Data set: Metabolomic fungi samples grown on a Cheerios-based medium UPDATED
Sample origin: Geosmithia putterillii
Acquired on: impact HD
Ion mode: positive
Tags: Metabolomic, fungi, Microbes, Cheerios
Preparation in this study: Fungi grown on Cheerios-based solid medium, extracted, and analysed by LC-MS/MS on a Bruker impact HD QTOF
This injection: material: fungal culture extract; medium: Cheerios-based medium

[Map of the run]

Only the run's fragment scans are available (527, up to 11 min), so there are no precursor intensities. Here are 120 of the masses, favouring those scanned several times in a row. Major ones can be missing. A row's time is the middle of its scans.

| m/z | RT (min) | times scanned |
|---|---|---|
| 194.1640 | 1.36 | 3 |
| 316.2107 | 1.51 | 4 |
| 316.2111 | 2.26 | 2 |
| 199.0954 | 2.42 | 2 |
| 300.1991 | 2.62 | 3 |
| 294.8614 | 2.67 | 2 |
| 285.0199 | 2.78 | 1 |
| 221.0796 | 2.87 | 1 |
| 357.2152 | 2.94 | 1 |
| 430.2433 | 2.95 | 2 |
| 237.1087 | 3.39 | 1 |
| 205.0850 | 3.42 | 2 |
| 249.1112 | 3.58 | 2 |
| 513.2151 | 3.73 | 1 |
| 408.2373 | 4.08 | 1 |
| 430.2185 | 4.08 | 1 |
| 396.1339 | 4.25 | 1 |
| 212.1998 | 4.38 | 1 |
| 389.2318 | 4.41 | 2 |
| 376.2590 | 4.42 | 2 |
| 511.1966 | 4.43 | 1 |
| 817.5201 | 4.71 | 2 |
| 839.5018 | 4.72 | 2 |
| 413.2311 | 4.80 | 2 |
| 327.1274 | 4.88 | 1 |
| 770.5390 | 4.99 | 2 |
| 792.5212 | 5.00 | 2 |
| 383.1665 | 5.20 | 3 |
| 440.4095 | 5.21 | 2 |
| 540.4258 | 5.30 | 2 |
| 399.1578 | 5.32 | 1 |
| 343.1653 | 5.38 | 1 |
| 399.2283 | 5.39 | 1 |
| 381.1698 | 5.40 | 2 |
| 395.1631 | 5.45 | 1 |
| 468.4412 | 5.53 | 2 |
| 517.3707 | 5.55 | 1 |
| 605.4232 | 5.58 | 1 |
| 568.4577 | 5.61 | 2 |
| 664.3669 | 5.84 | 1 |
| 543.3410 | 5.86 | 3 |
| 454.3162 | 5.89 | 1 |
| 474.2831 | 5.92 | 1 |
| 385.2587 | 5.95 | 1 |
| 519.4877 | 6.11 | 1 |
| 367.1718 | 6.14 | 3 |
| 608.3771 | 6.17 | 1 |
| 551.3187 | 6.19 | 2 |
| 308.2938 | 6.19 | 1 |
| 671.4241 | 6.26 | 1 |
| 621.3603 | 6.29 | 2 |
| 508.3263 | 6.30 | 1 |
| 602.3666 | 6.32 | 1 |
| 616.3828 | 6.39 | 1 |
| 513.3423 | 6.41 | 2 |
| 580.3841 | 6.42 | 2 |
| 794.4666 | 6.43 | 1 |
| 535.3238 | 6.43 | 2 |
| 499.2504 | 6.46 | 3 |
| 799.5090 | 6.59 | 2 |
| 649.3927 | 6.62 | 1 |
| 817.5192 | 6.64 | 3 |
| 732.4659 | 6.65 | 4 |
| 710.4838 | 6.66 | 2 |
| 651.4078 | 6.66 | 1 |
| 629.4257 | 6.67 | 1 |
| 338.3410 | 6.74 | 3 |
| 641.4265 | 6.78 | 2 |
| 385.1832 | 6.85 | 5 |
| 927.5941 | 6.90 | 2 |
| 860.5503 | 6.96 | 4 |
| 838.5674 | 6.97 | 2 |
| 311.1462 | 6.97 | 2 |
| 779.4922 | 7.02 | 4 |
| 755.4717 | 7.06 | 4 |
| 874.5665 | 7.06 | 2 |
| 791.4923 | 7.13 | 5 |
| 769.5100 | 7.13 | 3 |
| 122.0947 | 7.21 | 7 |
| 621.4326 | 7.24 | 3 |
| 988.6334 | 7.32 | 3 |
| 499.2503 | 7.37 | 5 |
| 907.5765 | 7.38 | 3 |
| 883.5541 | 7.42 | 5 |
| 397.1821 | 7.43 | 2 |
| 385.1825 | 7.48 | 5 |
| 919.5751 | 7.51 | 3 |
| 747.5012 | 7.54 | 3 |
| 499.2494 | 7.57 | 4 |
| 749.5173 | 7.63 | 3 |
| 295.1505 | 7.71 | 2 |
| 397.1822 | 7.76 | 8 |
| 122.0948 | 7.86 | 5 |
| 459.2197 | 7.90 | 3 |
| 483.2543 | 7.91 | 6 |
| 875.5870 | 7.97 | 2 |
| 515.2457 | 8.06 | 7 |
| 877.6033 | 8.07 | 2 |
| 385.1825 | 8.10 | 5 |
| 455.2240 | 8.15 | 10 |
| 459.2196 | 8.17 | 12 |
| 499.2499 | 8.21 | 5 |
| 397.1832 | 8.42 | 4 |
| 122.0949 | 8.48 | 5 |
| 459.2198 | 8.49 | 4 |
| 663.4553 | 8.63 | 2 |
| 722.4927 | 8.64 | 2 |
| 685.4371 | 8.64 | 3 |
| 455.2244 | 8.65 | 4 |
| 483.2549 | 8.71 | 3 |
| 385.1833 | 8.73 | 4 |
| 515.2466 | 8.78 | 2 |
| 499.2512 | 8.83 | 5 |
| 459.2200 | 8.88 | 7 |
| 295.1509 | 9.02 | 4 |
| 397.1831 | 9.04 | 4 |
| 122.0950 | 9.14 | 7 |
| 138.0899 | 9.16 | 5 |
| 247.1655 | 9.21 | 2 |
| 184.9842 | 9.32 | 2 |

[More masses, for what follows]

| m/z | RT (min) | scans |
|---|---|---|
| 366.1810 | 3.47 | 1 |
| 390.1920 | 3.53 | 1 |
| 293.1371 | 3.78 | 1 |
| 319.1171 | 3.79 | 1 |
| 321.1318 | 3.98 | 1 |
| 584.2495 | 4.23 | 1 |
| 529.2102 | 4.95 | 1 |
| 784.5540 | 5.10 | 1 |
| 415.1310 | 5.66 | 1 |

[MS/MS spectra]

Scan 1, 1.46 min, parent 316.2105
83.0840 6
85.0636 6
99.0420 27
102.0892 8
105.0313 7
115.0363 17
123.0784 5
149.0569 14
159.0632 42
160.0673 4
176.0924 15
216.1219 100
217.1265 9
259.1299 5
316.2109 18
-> Tentatively COC(=O)CCC(=O)OCCN1C(C)(C)CC(O)CC1(C)C (C16H29NO5, [M+H]+). Confidence 0.67. Likely class: Fatty Acyls. A better scan would help confirm this.
Chance of each structure for C16H29NO5 [M+H]+: COC(=O)CCC(=O)OCCN1C(C)(C)CC(O)CC1(C)C (0.67); C=C(CC(=O)OC)OOCCN1C(C)(C)CC(O)CC1(C)C (0.03); something else (0.30)
Fragment ions: 83.0840 C6H11+; 85.0636 C5H9O+; 159.0632 C7H11O4+ (loss of C9H19NO); 216.1219 C10H18NO4+ (loss of C6H12O); 316.2109 precursor

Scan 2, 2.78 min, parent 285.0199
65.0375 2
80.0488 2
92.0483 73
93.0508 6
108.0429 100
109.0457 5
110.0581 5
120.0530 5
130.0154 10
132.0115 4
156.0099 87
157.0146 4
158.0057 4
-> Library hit: Sulfachloropyridazine; C10H9ClN4O2S; [M+H]+; Nc1ccc(S(=O)(=O)Nc2ccc(Cl)nn2)cc1. Class: Benzenoids / Benzene and substituted derivatives.
Fragment ions: 65.0375 C5H5+; 80.0488 C5H6N+; 92.0483 C6H6N+ (*c1ccc(N)cc1); 108.0429 C6H6NO+ (loss of C4H4ClN3OS); 130.0154 C4H5ClN3+ (*Nc1ccc(Cl)nn1); 156.0099 C6H6NO2S+ (*S(=O)(=O)c1ccc(N)cc1)

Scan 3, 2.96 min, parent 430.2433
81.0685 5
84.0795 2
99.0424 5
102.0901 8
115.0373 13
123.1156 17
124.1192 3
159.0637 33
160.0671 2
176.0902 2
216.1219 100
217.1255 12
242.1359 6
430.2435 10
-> Likely COC(=O)CCC(=O)OCCN1C(C)(C)CC(OC(=O)CCC(=O)OC)CC1(C)C (C21H35NO8, [M+H]+). Confidence 0.78. Likely class: Carboxylic acids and derivatives.
Chance of each structure for C21H35NO8 [M+H]+: COC(=O)CCC(=O)OCCN1C(C)(C)CC(OC(=O)CCC(=O)OC)CC1(C)C (0.78); something else (0.22)
Fragment ions: 81.0685 C6H9+; 99.0424 C5H7O2+; 102.0901 C5H12NO+; 115.0373 C5H7O3+ (*C(=O)CCC(=O)OC); 123.1156 C9H15+; 159.0637 C7H11O4+ (*CCOC(=O)CCC(=O)OC); 216.1219 C10H18NO4+; 242.1359 C12H20NO4+ (loss of C9H16O4); 430.2435 precursor

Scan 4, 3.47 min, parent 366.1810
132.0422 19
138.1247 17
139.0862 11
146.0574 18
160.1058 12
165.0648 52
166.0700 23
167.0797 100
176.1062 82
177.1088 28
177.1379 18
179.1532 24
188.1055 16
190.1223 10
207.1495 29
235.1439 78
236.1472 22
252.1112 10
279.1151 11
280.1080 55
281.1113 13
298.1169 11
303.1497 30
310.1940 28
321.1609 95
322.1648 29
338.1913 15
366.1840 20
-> [M+H]+ of C21H23N3O3; probably Brevianamide A, CC1(C)C2CC34CCCN3C(=O)C2(CC12Nc1ccccc1C2=O)N=C4O or a near isomer. Confidence 0.72. Likely class: Indoles and derivatives.
Chance of each structure for C21H23N3O3 [M+H]+: Brevianamide A, CC1(C)C2CC34CCCN3C(=O)C2(CC12Nc1ccccc1C2=O)N=C4O (0.46); Brevianamide C, CC(C)C1CC23CCCN2C(=O)C1(C=C1Nc2ccccc2C1=O)NC3=O (0.12); Brevianamide Y, CC1(C)C2CC34CCCN3C(=O)C2(CC12C(=O)Nc1ccccc12)NC4=O (0.08); Brevianamide D, CC(C)C1CC2(C=C3Nc4ccccc4C3=O)NC(=O)C13CCCN3C2=O (0.07); something else (0.27)
Fragment ions: 139.0862 C7H11N2O+; 165.0648 C8H9N2O2+; 167.0797 C8H11N2O2+ (loss of C13H13NO); 176.1062 C11H14NO+ (loss of C10H10N2O2); 177.1379 C11H17N2+ (loss of C10H7NO3); 179.1532 C11H19N2+ (loss of C10H5NO3); 188.1055 C12H14NO+ (loss of C9H10N2O2); 190.1223 C12H16NO+ (loss of C9H8N2O2); 235.1439 C13H19N2O2+ (loss of C8H5NO); 252.1112 C15H14N3O+ (loss of C6H10O2); 298.1169 C16H16N3O3+ (loss of C5H8)

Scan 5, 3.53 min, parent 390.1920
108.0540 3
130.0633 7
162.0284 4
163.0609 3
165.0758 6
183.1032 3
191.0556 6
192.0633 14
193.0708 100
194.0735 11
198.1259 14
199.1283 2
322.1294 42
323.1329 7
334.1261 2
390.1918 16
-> Putatively Roquefortine C (C22H23N5O2, [M+H]+): C=CC(C)(C)C12CC3C(O)=NC(=Cc4cnc[nH]4)C(=O)N3C1Nc1ccccc12. Class: Indoles and derivatives.
Fragment ions: 108.0540 C5H6N3+; 130.0633 C9H8N+; 162.0284 C7H4N3O2+; 163.0609 C7H7N4O+; 165.0758 C7H9N4O+; 191.0556 C8H7N4O2+ (loss of C14H17N); 192.0633 C8H8N4O2+•; 193.0708 C8H9N4O2+ (loss of C14H15N); 198.1259 C14H16N+ (loss of C8H8N4O2); 322.1294 C17H16N5O2+ (*C12CC3C(O)=NC(=Cc4cnc[nH]4)C(=O)N3C1Nc1ccccc12); 334.1261 C18H16N5O2+ (loss of C4H8); 390.1918 precursor

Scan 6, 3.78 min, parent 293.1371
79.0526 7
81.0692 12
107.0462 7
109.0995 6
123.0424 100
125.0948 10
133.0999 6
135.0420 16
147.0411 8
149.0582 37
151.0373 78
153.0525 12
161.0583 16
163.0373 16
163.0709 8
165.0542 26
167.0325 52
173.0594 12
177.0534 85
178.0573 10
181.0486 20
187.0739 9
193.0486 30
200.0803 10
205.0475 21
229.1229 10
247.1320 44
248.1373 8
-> C16H20O5, seen as [M+H]+. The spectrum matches curvularin, CC1CCCCCC(=O)c2c(O)cc(O)cc2CC(=O)O1 (MSI level 2). (Macrolides and analogues).
Fragment ions: 81.0692 C6H9+; 125.0948 C8H13O+ (loss of C8H8O4); 135.0420 C8H7O2+ (loss of C8H14O3); 149.0582 C9H9O2+ (loss of C7H12O3); 151.0373 C8H7O3+ (loss of C8H14O2); 153.0525 C8H9O3+ (loss of C8H12O2); 161.0583 C10H9O2+ (loss of C6H12O3); 163.0373 C9H7O3+ (loss of C7H14O2); 165.0542 C9H9O3+ (loss of C7H12O2); 167.0325 C8H7O4+ (loss of C8H14O); 173.0594 C11H9O2+ (loss of C5H12O3); 177.0534 C10H9O3+ (loss of C6H12O2); 181.0486 C9H9O4+ (loss of C7H12O); 187.0739 C12H11O2+ (loss of C4H10O3); 193.0486 C10H9O4+ (loss of C6H12O); 205.0475 C11H9O4+ (loss of C5H12O); 247.1320 C15H19O3+ (loss of CH2O2)

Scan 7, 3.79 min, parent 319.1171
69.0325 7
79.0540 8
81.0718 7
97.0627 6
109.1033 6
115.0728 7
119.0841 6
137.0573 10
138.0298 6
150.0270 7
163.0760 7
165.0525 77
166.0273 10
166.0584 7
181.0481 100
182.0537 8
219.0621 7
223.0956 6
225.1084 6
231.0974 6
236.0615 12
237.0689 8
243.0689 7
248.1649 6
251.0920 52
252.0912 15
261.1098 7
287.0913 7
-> Likely Dechlorogriseofulvin, COC1=CC(=O)CC(C)C12Oc1cc(OC)cc(OC)c1C2=O (C17H18O6, [M+H]+). Confidence 0.72. Likely class: Benzofurans. A better scan would help confirm this.
Chance of each structure for C17H18O6 [M+H]+: Dechlorogriseofulvin, COC1=CC(=O)CC(C)C12Oc1cc(OC)cc(OC)c1C2=O (0.72); COC1=CC(=O)C2(Oc3cc(OC)cc(OC)c3C2=O)C(C)C1 (0.04); something else (0.24)
Fragment ions: 69.0325 C4H5O+; 79.0540 C6H7+; 119.0841 C9H11+; 165.0525 C9H9O3+ (loss of C8H10O3); 181.0481 C9H9O4+ (loss of C8H10O2); 223.0956 C12H15O4+ (loss of C5H4O2); 261.1098 C15H17O4+ (loss of C2H2O2); 287.0913 C16H15O5+ (loss of CH4O)

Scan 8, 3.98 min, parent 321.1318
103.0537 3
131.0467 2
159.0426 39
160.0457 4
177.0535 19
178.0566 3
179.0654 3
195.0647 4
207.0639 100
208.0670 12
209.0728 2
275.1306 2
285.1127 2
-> [M+H]+, C17H20O6, COc1c(C)c2c(c(O)c1CC=C(C)CCC(=O)O)C(=O)OC2, mycophenolic acid [level 2]. Compound class: Isocoumarans.
Fragment ions: 159.0426 C10H7O2+ (loss of C7H14O4); 177.0535 C10H9O3+ (loss of C7H12O3); 195.0647 C10H11O4+ (*c1c(O)c2c(c(C)c1OC)COC2=O); 207.0639 C11H11O4+ (*Cc1c(O)c2c(c(C)c1OC)COC2=O)

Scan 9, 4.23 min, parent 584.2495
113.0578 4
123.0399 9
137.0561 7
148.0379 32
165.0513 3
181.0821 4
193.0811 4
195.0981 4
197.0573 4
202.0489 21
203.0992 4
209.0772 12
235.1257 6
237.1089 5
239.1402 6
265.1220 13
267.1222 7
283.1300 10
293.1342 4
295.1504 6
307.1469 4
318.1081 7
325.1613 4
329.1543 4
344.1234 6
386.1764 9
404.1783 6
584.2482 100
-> Likely Pyripyropene A, CC(=O)OCC1(C)C(OC(C)=O)CCC2(C)C1CC(OC(C)=O)C1(C)Oc3cc(-c4cccnc4)oc(=O)c3C(O)C21 (C31H37NO10, [M+H]+). Confidence 0.80. Likely class: Steroids and steroid derivatives.
Chance of each structure for C31H37NO10 [M+H]+: Pyripyropene A, CC(=O)OCC1(C)C(OC(C)=O)CCC2(C)C1CC(OC(C)=O)C1(C)Oc3cc(-c4cccnc4)oc(=O)c3C(O)C21 (0.80); CC(=O)OCC1(C)C(OC(C)=O)CCC2(C)C1CC(OC(C)=O)C1(C)Oc3cc(-c4ccncc4)oc(=O)c3C(O)C21 (0.05); CC(=O)OCC1(C)C(OC(C)=O)CCC2(C)C1CC(OC(C)=O)C1(C)Oc3cc(-c4ccccn4)oc(=O)c3C(O)C21 (0.04); something else (0.11)
Fragment ions: 148.0379 C8H6NO2+; 197.0573 C13H9O2+; 202.0489 C11H8NO3+; 237.1089 C13H17O4+; 239.1402 C17H19O+; 265.1220 C18H17O2+; 267.1222 C14H19O5+; 283.1300 C18H19O3+; 295.1504 C16H23O5+; 307.1469 C24H19+; 325.1613 C17H25O6+; 386.1764 C18H28NO8+ (loss of C13H10O2); 404.1783 C22H28O7+•; 584.2482 precursor

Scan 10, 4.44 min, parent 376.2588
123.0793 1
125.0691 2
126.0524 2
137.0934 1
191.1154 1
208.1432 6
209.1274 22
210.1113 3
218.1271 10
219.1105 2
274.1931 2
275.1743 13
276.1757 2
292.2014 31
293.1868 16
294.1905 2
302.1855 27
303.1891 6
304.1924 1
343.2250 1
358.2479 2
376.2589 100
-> Likely CC(C)(C)C(=O)Nc1cc(NC(=O)C(C)(C)C)cc(NC(=O)C(C)(C)C)c1 (C21H33N3O3, [M+H]+). Confidence 0.71. Likely class: Benzene and substituted derivatives.
Chance of each structure for C21H33N3O3 [M+H]+: CC(C)(C)C(=O)Nc1cc(NC(=O)C(C)(C)C)cc(NC(=O)C(C)(C)C)c1 (0.71); something else (0.29)
Fragment ions: 125.0691 C6H9N2O+; 208.1432 C11H18N3O+ (loss of C10H16O2); 209.1274 C11H17N2O2+ (loss of C10H17NO); 210.1113 C11H16NO3+ (loss of C10H18N2); 218.1271 C12H16N3O+ (loss of C9H18O2); 219.1105 C12H15N2O2+ (loss of C9H19NO); 275.1743 C16H23N2O2+ (*c1cc(NC(=O)C(C)(C)C)cc(NC(=O)C(C)(C)C)c1); 358.2479 C21H32N3O2+ (loss of H2O); 376.2589 precursor

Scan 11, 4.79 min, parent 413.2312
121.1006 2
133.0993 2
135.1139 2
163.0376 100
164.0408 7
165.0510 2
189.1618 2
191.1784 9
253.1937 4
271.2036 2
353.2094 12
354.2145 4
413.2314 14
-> [M+H-H2O]+ of C25H34O6; a weak lead is Stachybotrysin B, CC(=O)OC1CCC2(C)C(CCC(C)C23Cc2c(O)cc(CO)c(C=O)c2O3)C1(C)C or something close to it. Confidence 0.61.
Chance of each structure for C25H34O6 [M+H-H2O]+: Stachybotrysin B, CC(=O)OC1CCC2(C)C(CCC(C)C23Cc2c(O)cc(CO)c(C=O)c2O3)C1(C)C (0.06); Myrothecisin C, CC(=O)OC1CC=C2C(CCC(C)C2(C)Cc2c(O)cc(CO)c(C=O)c2O)C1(C)C (0.05); something else (0.89)
Fragment ions: 163.0376 C9H7O3+; 191.1784 C14H23+; 253.1937 C19H25+ (loss of C6H8O5); 353.2094 C23H29O3+ (loss of C2H4O2); 413.2314 precursor

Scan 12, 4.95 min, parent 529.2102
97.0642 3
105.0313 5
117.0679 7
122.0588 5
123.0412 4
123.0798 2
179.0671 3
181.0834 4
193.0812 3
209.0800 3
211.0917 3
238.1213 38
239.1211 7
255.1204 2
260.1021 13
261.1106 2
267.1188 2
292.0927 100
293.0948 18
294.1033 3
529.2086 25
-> C32H30N2O4, [M+Na]+: Asperphenamate or an isomer (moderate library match). O=C(NC(COC(=O)C(Cc1ccccc1)NC(=O)c1ccccc1)Cc1ccccc1)c1ccccc1. (Organic acids and derivatives / Carboxylic acids and derivatives).
Fragment ions: 105.0313 C5H6NaO+; 122.0588 C7H8NO+; 238.1213 C16H16NO+; 260.1021 C16H15NNaO+; 292.0927 C16H15NNaO3+; 529.2086 precursor

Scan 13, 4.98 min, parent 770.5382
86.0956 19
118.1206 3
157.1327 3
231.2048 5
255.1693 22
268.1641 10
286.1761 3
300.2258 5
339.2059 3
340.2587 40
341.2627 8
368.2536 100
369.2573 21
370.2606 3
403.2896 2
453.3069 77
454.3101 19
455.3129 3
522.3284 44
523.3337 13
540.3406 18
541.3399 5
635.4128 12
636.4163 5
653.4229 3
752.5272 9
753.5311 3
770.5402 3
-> [M+H]+ of C38H71N7O9; a weak lead is CCCCCCCC(=O)NCC(=O)NC(C)C(=O)NC(CC(C)C)C(=O)NC(C)(C)C(=O)NC(CO)C(=O)NC(C(=O)NC(CO)CC(C)C)C(C)CC or something close to it. Confidence 0.52.
Chance of each structure for C38H71N7O9 [M+H]+: CCCCCCCC(=O)NCC(=O)NC(C)C(=O)NC(CC(C)C)C(=O)NC(C)(C)C(=O)NC(CO)C(=O)NC(C(=O)NC(CO)CC(C)C)C(C)CC (0.23); something else (0.77)
Fragment ions: 86.0956 C5H12N+; 231.2048 C12H27N2O2+; 255.1693 C13H23N2O3+; 268.1641 C13H22N3O3+; 300.2258 C15H30N3O3+; 453.3069 C23H41N4O5+; 522.3284 C26H44N5O6+; 752.5272 C38H70N7O8+ (loss of H2O); 770.5402 precursor

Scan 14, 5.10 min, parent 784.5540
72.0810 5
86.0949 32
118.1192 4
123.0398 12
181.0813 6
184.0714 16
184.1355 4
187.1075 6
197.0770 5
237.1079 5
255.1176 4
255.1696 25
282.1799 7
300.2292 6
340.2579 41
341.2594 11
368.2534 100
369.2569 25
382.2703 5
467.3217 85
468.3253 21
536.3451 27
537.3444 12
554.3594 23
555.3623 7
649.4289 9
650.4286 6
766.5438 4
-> [M+H]+ of C39H73N7O9; a weak lead is CCCCCCCC(=O)NCC(=O)NC(C)C(=O)NC(CC(C)C)C(=O)NC(C)(CC)C(=O)NC(CO)C(=O)NC(C(=O)NC(CO)CC(C)C)C(C)CC or something close to it. Confidence 0.52. Likely class: Polypeptides.
Chance of each structure for C39H73N7O9 [M+H]+: CCCCCCCC(=O)NCC(=O)NC(C)C(=O)NC(CC(C)C)C(=O)NC(C)(CC)C(=O)NC(CO)C(=O)NC(C(=O)NC(CO)CC(C)C)C(C)CC (0.26); something else (0.74)
Fragment ions: 72.0810 C4H10N+; 86.0949 C5H12N+; 187.1075 C8H15N2O3+; 197.0770 C6H9N6O2+; 255.1696 C13H23N2O3+; 282.1799 C14H24N3O3+; 300.2292 C20H30NO+; 340.2579 C18H34N3O3+; 467.3217 C24H43N4O5+; 536.3451 C29H48N2O7+•; 537.3444 C24H49N4O9+; 650.4286 C35H60N3O8+ (loss of C4H14N4O)

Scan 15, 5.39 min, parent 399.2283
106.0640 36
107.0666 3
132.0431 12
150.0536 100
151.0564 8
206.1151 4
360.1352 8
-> [M+H]+ of C23H30N2O4; a weak lead is CCCCOC(=O)Nc1ccc(Cc2ccc(NC(=O)OCCCC)cc2)cc1 or something close to it. Confidence 0.50. Likely class: Benzene and substituted derivatives.
Chance of each structure for C23H30N2O4 [M+H]+: CCCCOC(=O)Nc1ccc(Cc2ccc(NC(=O)OCCCC)cc2)cc1 (0.20); CC(C)COC(=O)Nc1ccc(Cc2ccc(NC(=O)OCC(C)C)cc2)cc1 (0.19); something else (0.61)
Fragment ions: 106.0640 C7H8N+; 132.0431 C8H6NO+; 150.0536 C8H8NO2+; 206.1151 C12H16NO2+ (loss of C11H15NO2)

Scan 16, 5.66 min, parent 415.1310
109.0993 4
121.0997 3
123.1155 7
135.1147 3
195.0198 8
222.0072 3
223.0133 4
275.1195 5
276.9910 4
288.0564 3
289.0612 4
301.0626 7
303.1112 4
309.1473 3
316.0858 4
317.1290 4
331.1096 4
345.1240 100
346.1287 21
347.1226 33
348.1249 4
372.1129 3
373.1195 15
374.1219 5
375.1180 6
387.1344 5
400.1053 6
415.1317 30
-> [M+H]+ of C23H23ClO5; a weak lead is Rubrorotiorin, CCC(C)C=C(C)C=CC1=CC2=C(Cl)C(=O)C3(C)OC(=O)C(C(C)=O)=C3C2=CO1 or something close to it. Confidence 0.50.
Chance of each structure for C23H23ClO5 [M+H]+: Rubrorotiorin, CCC(C)C=C(C)C=CC1=CC2=C(Cl)C(=O)C3(C)OC(=O)C(C(C)=O)=C3C2=CO1 (0.35); CCC(C)C=C(C)C=CC1=CC2=C(Cl)C3=C(C(C)=O)C(=O)OC3(C)C(=O)C2=CO1 (0.16); something else (0.49)
Fragment ions: 109.0993 C8H13+; 123.1155 C9H15+; 195.0198 C10H8ClO2+; 275.1195 C17H20ClO+ (loss of C6H4O4); 289.0612 C16H14ClO3+ (loss of C7H10O2); 345.1240 C20H22ClO3+ (loss of C3H2O2); 373.1195 C21H22ClO4+ (loss of C2H2O); 387.1344 C22H24ClO4+ (loss of CO); 415.1317 precursor

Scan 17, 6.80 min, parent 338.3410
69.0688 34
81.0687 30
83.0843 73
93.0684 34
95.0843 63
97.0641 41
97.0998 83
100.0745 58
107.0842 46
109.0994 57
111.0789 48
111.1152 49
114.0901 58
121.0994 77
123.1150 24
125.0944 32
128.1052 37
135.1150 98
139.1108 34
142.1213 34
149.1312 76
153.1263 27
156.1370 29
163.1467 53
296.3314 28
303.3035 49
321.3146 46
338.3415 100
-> [M+H]+ of FA 22:1 amide, C22H43NO; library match, given at the level the spectrum supports. Belongs to fatty acid amide.
Fragment ions: 69.0688 C5H9+; 81.0687 C6H9+; 83.0843 C6H11+; 93.0684 C7H9+; 95.0843 C7H11+; 97.0641 C6H9O+; 97.0998 C7H13+; 100.0745 C5H10NO+; 107.0842 C8H11+; 109.0994 C8H13+; 111.0789 C7H11O+; 111.1152 C8H15+; 114.0901 C6H12NO+; 121.0994 C9H13+; 123.1150 C9H15+; 125.0944 C8H13O+; 128.1052 C7H14NO+; 135.1150 C10H15+; 139.1108 C9H15O+ (loss of C13H29N); 142.1213 C8H16NO+ (loss of C14H28); 149.1312 C11H17+; 153.1263 C10H17O+ (loss of C12H27N); 156.1370 C9H18NO+ (loss of C13H26); 163.1467 C12H19+; 303.3035 C22H39+ (loss of H2O + NH3); 321.3146 C22H41O+ (loss of NH3); 338.3415 precursor

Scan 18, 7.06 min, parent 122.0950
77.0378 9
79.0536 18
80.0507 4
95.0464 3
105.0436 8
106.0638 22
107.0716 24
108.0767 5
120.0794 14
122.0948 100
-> Ion C8H12N+, likely [M+H]+ of C8H11N; structure open. Confidence 0.89.
Chance of each structure for C8H11N [M+H]+: 2,4,6-Trimethylpyridine, Cc1cc(C)nc(C)c1 (0.21); 3,5-Xylidine, Cc1cc(C)cc(N)c1 (0.04); 2,3-Xylidine, Cc1cccc(N)c1C (0.03); 2,4-Dimethylaniline, Cc1ccc(N)c(C)c1 (0.03); something else (0.69)
Fragment ions: 77.0378 C6H5+ (loss of C2H7N); 79.0536 C6H7+ (loss of C2H5N); 106.0638 C7H8N+ (loss of CH4); 107.0716 C7H9N+•; 122.0948 precursor

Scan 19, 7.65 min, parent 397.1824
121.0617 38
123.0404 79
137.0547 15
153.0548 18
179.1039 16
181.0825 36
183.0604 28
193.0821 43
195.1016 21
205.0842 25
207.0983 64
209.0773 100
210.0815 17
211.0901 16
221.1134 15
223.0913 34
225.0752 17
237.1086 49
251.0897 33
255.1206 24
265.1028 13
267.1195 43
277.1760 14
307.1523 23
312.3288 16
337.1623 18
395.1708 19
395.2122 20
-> Ion C18H30NaO8+, likely [M+Na]+ of C18H30O8; structure open. A better scan would help confirm this. Confidence 0.84.
Fragment ions: 121.0617 C6H10NaO+; 179.1039 C9H16NaO2+; 181.0825 C8H14NaO3+; 183.0604 C7H12NaO4+; 193.0821 C9H14NaO3+; 205.0842 C12H13O3+; 207.0983 C10H16NaO3+ (loss of C8H14O5); 209.0773 C9H14NaO4+ (loss of C9H16O4); 221.1134 C11H18NaO3+ (loss of C7H12O5); 223.0913 C10H16NaO4+ (loss of C8H14O4); 225.0752 C11H13O5+; 237.1086 C11H18NaO4+ (loss of C7H12O4); 255.1206 C13H19O5+ (loss of C5H11NaO3); 265.1028 C12H18NaO5+ (loss of C6H12O3); 307.1523 C17H23O5+; 337.1623 C18H25O6+

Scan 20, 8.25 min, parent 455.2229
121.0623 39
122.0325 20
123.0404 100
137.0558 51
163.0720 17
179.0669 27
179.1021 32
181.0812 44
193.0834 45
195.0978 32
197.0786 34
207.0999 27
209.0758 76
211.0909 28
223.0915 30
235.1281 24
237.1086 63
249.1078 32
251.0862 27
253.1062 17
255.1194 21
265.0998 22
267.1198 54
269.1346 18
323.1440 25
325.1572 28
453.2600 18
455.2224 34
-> Ion C21H36NaO9+, likely [M+Na]+ of C21H36O9; structure open. Confidence 0.88.
Fragment ions: 121.0623 C6H10NaO+; 137.0558 C6H10NaO2+; 163.0720 C8H12NaO2+; 179.0669 C8H12NaO3+; 179.1021 C9H16NaO2+; 181.0812 C8H14NaO3+; 195.0978 C9H16NaO3+; 197.0786 C10H13O4+; 207.0999 C12H15O3+; 209.0758 C9H14NaO4+; 223.0915 C10H16NaO4+; 235.1281 C12H20NaO3+; 237.1086 C11H18NaO4+; 249.1078 C12H18NaO4+; 251.0862 C11H16NaO5+; 253.1062 C13H17O5+; 323.1440 C15H24NaO6+ (loss of C6H12O3); 455.2224 precursor

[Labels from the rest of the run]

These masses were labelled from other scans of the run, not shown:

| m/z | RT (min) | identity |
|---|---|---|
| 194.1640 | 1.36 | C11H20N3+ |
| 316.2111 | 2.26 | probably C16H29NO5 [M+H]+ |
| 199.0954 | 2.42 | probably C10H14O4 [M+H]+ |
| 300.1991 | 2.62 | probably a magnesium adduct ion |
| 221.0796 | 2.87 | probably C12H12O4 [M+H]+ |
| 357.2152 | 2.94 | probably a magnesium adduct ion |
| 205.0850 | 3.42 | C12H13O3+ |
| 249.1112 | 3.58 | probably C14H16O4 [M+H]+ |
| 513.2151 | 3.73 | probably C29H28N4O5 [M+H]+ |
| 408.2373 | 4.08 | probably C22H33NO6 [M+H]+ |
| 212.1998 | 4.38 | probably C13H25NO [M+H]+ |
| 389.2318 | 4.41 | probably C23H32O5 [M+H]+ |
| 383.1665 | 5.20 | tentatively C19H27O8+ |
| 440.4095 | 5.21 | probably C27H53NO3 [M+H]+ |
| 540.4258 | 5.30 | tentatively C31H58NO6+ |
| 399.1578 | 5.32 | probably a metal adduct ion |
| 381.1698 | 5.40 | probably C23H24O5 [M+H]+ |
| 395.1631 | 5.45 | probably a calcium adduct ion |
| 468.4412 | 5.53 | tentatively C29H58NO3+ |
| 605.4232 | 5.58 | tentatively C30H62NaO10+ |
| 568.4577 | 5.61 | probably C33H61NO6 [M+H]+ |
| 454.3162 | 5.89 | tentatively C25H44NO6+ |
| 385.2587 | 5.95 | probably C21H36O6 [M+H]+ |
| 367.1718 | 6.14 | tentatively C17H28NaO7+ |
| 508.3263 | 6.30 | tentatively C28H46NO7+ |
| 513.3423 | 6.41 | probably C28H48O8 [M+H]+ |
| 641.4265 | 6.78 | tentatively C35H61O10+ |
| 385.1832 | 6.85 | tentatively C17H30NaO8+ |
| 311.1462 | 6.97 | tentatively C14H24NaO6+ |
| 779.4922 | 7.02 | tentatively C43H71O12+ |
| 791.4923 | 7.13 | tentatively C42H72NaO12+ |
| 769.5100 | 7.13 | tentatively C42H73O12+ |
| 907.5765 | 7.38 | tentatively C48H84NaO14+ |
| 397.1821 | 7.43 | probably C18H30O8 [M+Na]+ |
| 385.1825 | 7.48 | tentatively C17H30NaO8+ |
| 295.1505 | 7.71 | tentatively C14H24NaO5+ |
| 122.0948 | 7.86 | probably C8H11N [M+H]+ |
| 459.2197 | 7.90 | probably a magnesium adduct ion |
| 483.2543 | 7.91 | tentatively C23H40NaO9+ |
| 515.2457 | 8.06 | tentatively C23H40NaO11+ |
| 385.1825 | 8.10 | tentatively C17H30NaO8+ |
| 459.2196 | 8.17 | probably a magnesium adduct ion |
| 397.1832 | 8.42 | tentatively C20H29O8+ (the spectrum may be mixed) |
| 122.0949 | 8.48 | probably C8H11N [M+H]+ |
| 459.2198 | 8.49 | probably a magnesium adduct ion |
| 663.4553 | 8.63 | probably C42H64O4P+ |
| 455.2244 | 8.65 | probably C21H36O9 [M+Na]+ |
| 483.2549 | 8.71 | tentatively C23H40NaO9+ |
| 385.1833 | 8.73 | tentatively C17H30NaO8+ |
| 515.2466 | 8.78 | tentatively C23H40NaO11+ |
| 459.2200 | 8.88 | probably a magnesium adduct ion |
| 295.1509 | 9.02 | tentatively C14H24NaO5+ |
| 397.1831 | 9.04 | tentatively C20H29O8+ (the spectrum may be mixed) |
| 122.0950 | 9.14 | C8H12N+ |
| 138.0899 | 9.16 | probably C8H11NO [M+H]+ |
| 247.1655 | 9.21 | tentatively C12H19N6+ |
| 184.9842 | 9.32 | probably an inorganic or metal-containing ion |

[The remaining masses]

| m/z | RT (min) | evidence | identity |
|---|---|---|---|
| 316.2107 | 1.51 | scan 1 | tentatively COC(=O)CCC(=O)OCCN1C(C)(C)CC(O)CC1(C)C, C16H29NO5 [M+H]+, usually a lab contaminant |
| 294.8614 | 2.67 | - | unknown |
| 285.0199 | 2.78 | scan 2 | putatively Sulfachloropyridazine, C10H9ClN4O2S [M+H]+, often an added standard |
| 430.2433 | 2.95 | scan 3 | likely COC(=O)CCC(=O)OCCN1C(C)(C)CC(OC(=O)CCC(=O)OC)CC1(C)C, C21H35NO8 [M+H]+, usually a lab contaminant |
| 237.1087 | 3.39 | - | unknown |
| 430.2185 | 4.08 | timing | probably [M+Na]+ of the molecule that gives 408.2373 (C22H33NO6) |
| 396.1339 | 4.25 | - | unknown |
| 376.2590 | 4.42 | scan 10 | likely CC(C)(C)C(=O)Nc1cc(NC(=O)C(C)(C)C)cc(NC(=O)C(C)(C)C)c1, C21H33N3O3 [M+H]+, usually a lab contaminant |
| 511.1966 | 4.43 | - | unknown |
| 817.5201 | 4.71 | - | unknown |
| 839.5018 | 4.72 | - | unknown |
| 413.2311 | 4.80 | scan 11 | tentatively Stachybotrysin B or an isomer, C25H34O6 [M+H-H2O]+ |
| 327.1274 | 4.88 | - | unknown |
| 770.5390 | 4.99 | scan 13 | tentatively CCCCCCCC(=O)NCC(=O)NC(C)C(=O)NC(CC(C)C)C(=O)NC(C)(C)C(=O)NC(CO)C(=O)NC(C(=O)NC(CO)CC(C)C)C(C)CC or an isomer, C38H71N7O9 [M+H]+ |
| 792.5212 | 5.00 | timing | probably [M+Na]+ of the molecule that gives 770.5390 (C38H71N7O9) |
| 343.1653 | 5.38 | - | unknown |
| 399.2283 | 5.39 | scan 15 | tentatively CCCCOC(=O)Nc1ccc(Cc2ccc(NC(=O)OCCCC)cc2)cc1 or an isomer, C23H30N2O4 [M+H]+, usually a lab contaminant |
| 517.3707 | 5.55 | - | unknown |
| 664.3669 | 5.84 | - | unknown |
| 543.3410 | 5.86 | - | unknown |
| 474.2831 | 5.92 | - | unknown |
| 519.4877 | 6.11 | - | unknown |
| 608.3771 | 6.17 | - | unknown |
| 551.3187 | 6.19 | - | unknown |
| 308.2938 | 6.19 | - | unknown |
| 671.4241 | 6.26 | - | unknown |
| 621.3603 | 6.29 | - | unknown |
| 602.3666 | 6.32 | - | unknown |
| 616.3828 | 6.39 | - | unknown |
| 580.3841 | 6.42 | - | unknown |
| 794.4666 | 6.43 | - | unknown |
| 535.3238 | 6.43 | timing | probably [M+Na]+ of the molecule that gives 513.3423 (C28H48O8) |
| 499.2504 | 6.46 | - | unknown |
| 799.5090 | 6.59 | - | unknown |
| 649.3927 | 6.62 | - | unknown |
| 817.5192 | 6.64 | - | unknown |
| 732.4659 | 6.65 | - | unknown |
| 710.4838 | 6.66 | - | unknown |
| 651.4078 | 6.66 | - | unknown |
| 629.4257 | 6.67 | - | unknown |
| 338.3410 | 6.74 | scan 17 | putatively FA 22:1 amide, C22H43NO [M+H]+, usually a lab contaminant |
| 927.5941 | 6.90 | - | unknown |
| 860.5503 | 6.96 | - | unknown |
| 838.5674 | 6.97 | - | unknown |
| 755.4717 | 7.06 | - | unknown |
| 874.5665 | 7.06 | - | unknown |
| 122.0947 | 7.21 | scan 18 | probably C8H11N [M+H]+ |
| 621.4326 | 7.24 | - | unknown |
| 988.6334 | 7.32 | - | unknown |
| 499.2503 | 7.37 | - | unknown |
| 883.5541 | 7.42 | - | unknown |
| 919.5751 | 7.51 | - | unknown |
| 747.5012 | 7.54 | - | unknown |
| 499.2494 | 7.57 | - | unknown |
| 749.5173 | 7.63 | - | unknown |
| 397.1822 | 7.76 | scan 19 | probably C18H30O8 [M+Na]+ |
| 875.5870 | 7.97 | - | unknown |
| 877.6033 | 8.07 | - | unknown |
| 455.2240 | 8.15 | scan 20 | probably C21H36O9 [M+Na]+ |
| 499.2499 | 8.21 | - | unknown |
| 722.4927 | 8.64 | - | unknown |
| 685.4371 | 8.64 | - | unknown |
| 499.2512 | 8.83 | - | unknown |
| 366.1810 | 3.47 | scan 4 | likely Brevianamide A or an isomer, C21H23N3O3 [M+H]+ |
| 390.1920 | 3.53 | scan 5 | putatively Roquefortine C, C22H23N5O2 [M+H]+ |
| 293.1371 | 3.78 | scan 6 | putatively curvularin, C16H20O5 [M+H]+ |
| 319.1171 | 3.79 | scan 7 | likely Dechlorogriseofulvin, C17H18O6 [M+H]+ |
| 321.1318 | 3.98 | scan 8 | putatively mycophenolic acid, C17H20O6 [M+H]+ |
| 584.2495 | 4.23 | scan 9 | likely Pyripyropene A, C31H37NO10 [M+H]+ |
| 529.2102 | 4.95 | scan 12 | tentatively Asperphenamate or an isomer, C32H30N2O4 [M+Na]+ |
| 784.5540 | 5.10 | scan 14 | tentatively CCCCCCCC(=O)NCC(=O)NC(C)C(=O)NC(CC(C)C)C(=O)NC(C)(CC)C(=O)NC(CO)C(=O)NC(C(=O)NC(CO)CC(C)C)C(C)CC or an isomer, C39H73N7O9 [M+H]+ |
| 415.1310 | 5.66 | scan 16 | tentatively Rubrorotiorin or an isomer, C23H23ClO5 [M+H]+ |

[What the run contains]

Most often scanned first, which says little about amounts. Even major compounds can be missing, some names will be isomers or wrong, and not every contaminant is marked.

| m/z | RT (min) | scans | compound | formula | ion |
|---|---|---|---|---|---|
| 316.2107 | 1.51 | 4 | tentatively COC(=O)CCC(=O)OCCN1C(C)(C)CC(O)CC1(C)C, usually a lab contaminant | C16H29NO5 | [M+H]+ |
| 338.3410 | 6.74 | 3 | putatively FA 22:1 amide, usually a lab contaminant | C22H43NO | [M+H]+ |
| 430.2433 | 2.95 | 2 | likely COC(=O)CCC(=O)OCCN1C(C)(C)CC(OC(=O)CCC(=O)OC)CC1(C)C, usually a lab contaminant | C21H35NO8 | [M+H]+ |
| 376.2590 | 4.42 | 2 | likely CC(C)(C)C(=O)Nc1cc(NC(=O)C(C)(C)C)cc(NC(=O)C(C)(C)C)c1, usually a lab contaminant | C21H33N3O3 | [M+H]+ |
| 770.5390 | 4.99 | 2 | tentatively CCCCCCCC(=O)NCC(=O)NC(C)C(=O)NC(CC(C)C)C(=O)NC(C)(C)C(=O)NC(CO)C(=O)NC(C(=O)NC(CO)CC(C)C)C(C)CC or an isomer | C38H71N7O9 | [M+H]+ |
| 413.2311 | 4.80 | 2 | tentatively Stachybotrysin B or an isomer | C25H34O6 | [M+H-H2O]+ |
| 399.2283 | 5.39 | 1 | tentatively CCCCOC(=O)Nc1ccc(Cc2ccc(NC(=O)OCCCC)cc2)cc1 or an isomer, usually a lab contaminant | C23H30N2O4 | [M+H]+ |
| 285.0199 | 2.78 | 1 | putatively Sulfachloropyridazine, often an added standard | C10H9ClN4O2S | [M+H]+ |
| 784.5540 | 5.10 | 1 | tentatively CCCCCCCC(=O)NCC(=O)NC(C)C(=O)NC(CC(C)C)C(=O)NC(C)(CC)C(=O)NC(CO)C(=O)NC(C(=O)NC(CO)CC(C)C)C(C)CC or an isomer | C39H73N7O9 | [M+H]+ |
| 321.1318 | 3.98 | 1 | putatively mycophenolic acid | C17H20O6 | [M+H]+ |
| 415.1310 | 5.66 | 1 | tentatively Rubrorotiorin or an isomer | C23H23ClO5 | [M+H]+ |
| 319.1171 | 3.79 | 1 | likely Dechlorogriseofulvin | C17H18O6 | [M+H]+ |
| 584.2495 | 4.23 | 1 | likely Pyripyropene A | C31H37NO10 | [M+H]+ |
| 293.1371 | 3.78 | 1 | putatively curvularin | C16H20O5 | [M+H]+ |
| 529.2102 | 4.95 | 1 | tentatively Asperphenamate or an isomer | C32H30N2O4 | [M+Na]+ |
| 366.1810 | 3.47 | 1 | likely Brevianamide A or an isomer | C21H23N3O3 | [M+H]+ |
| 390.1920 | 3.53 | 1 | putatively Roquefortine C | C22H23N5O2 | [M+H]+ |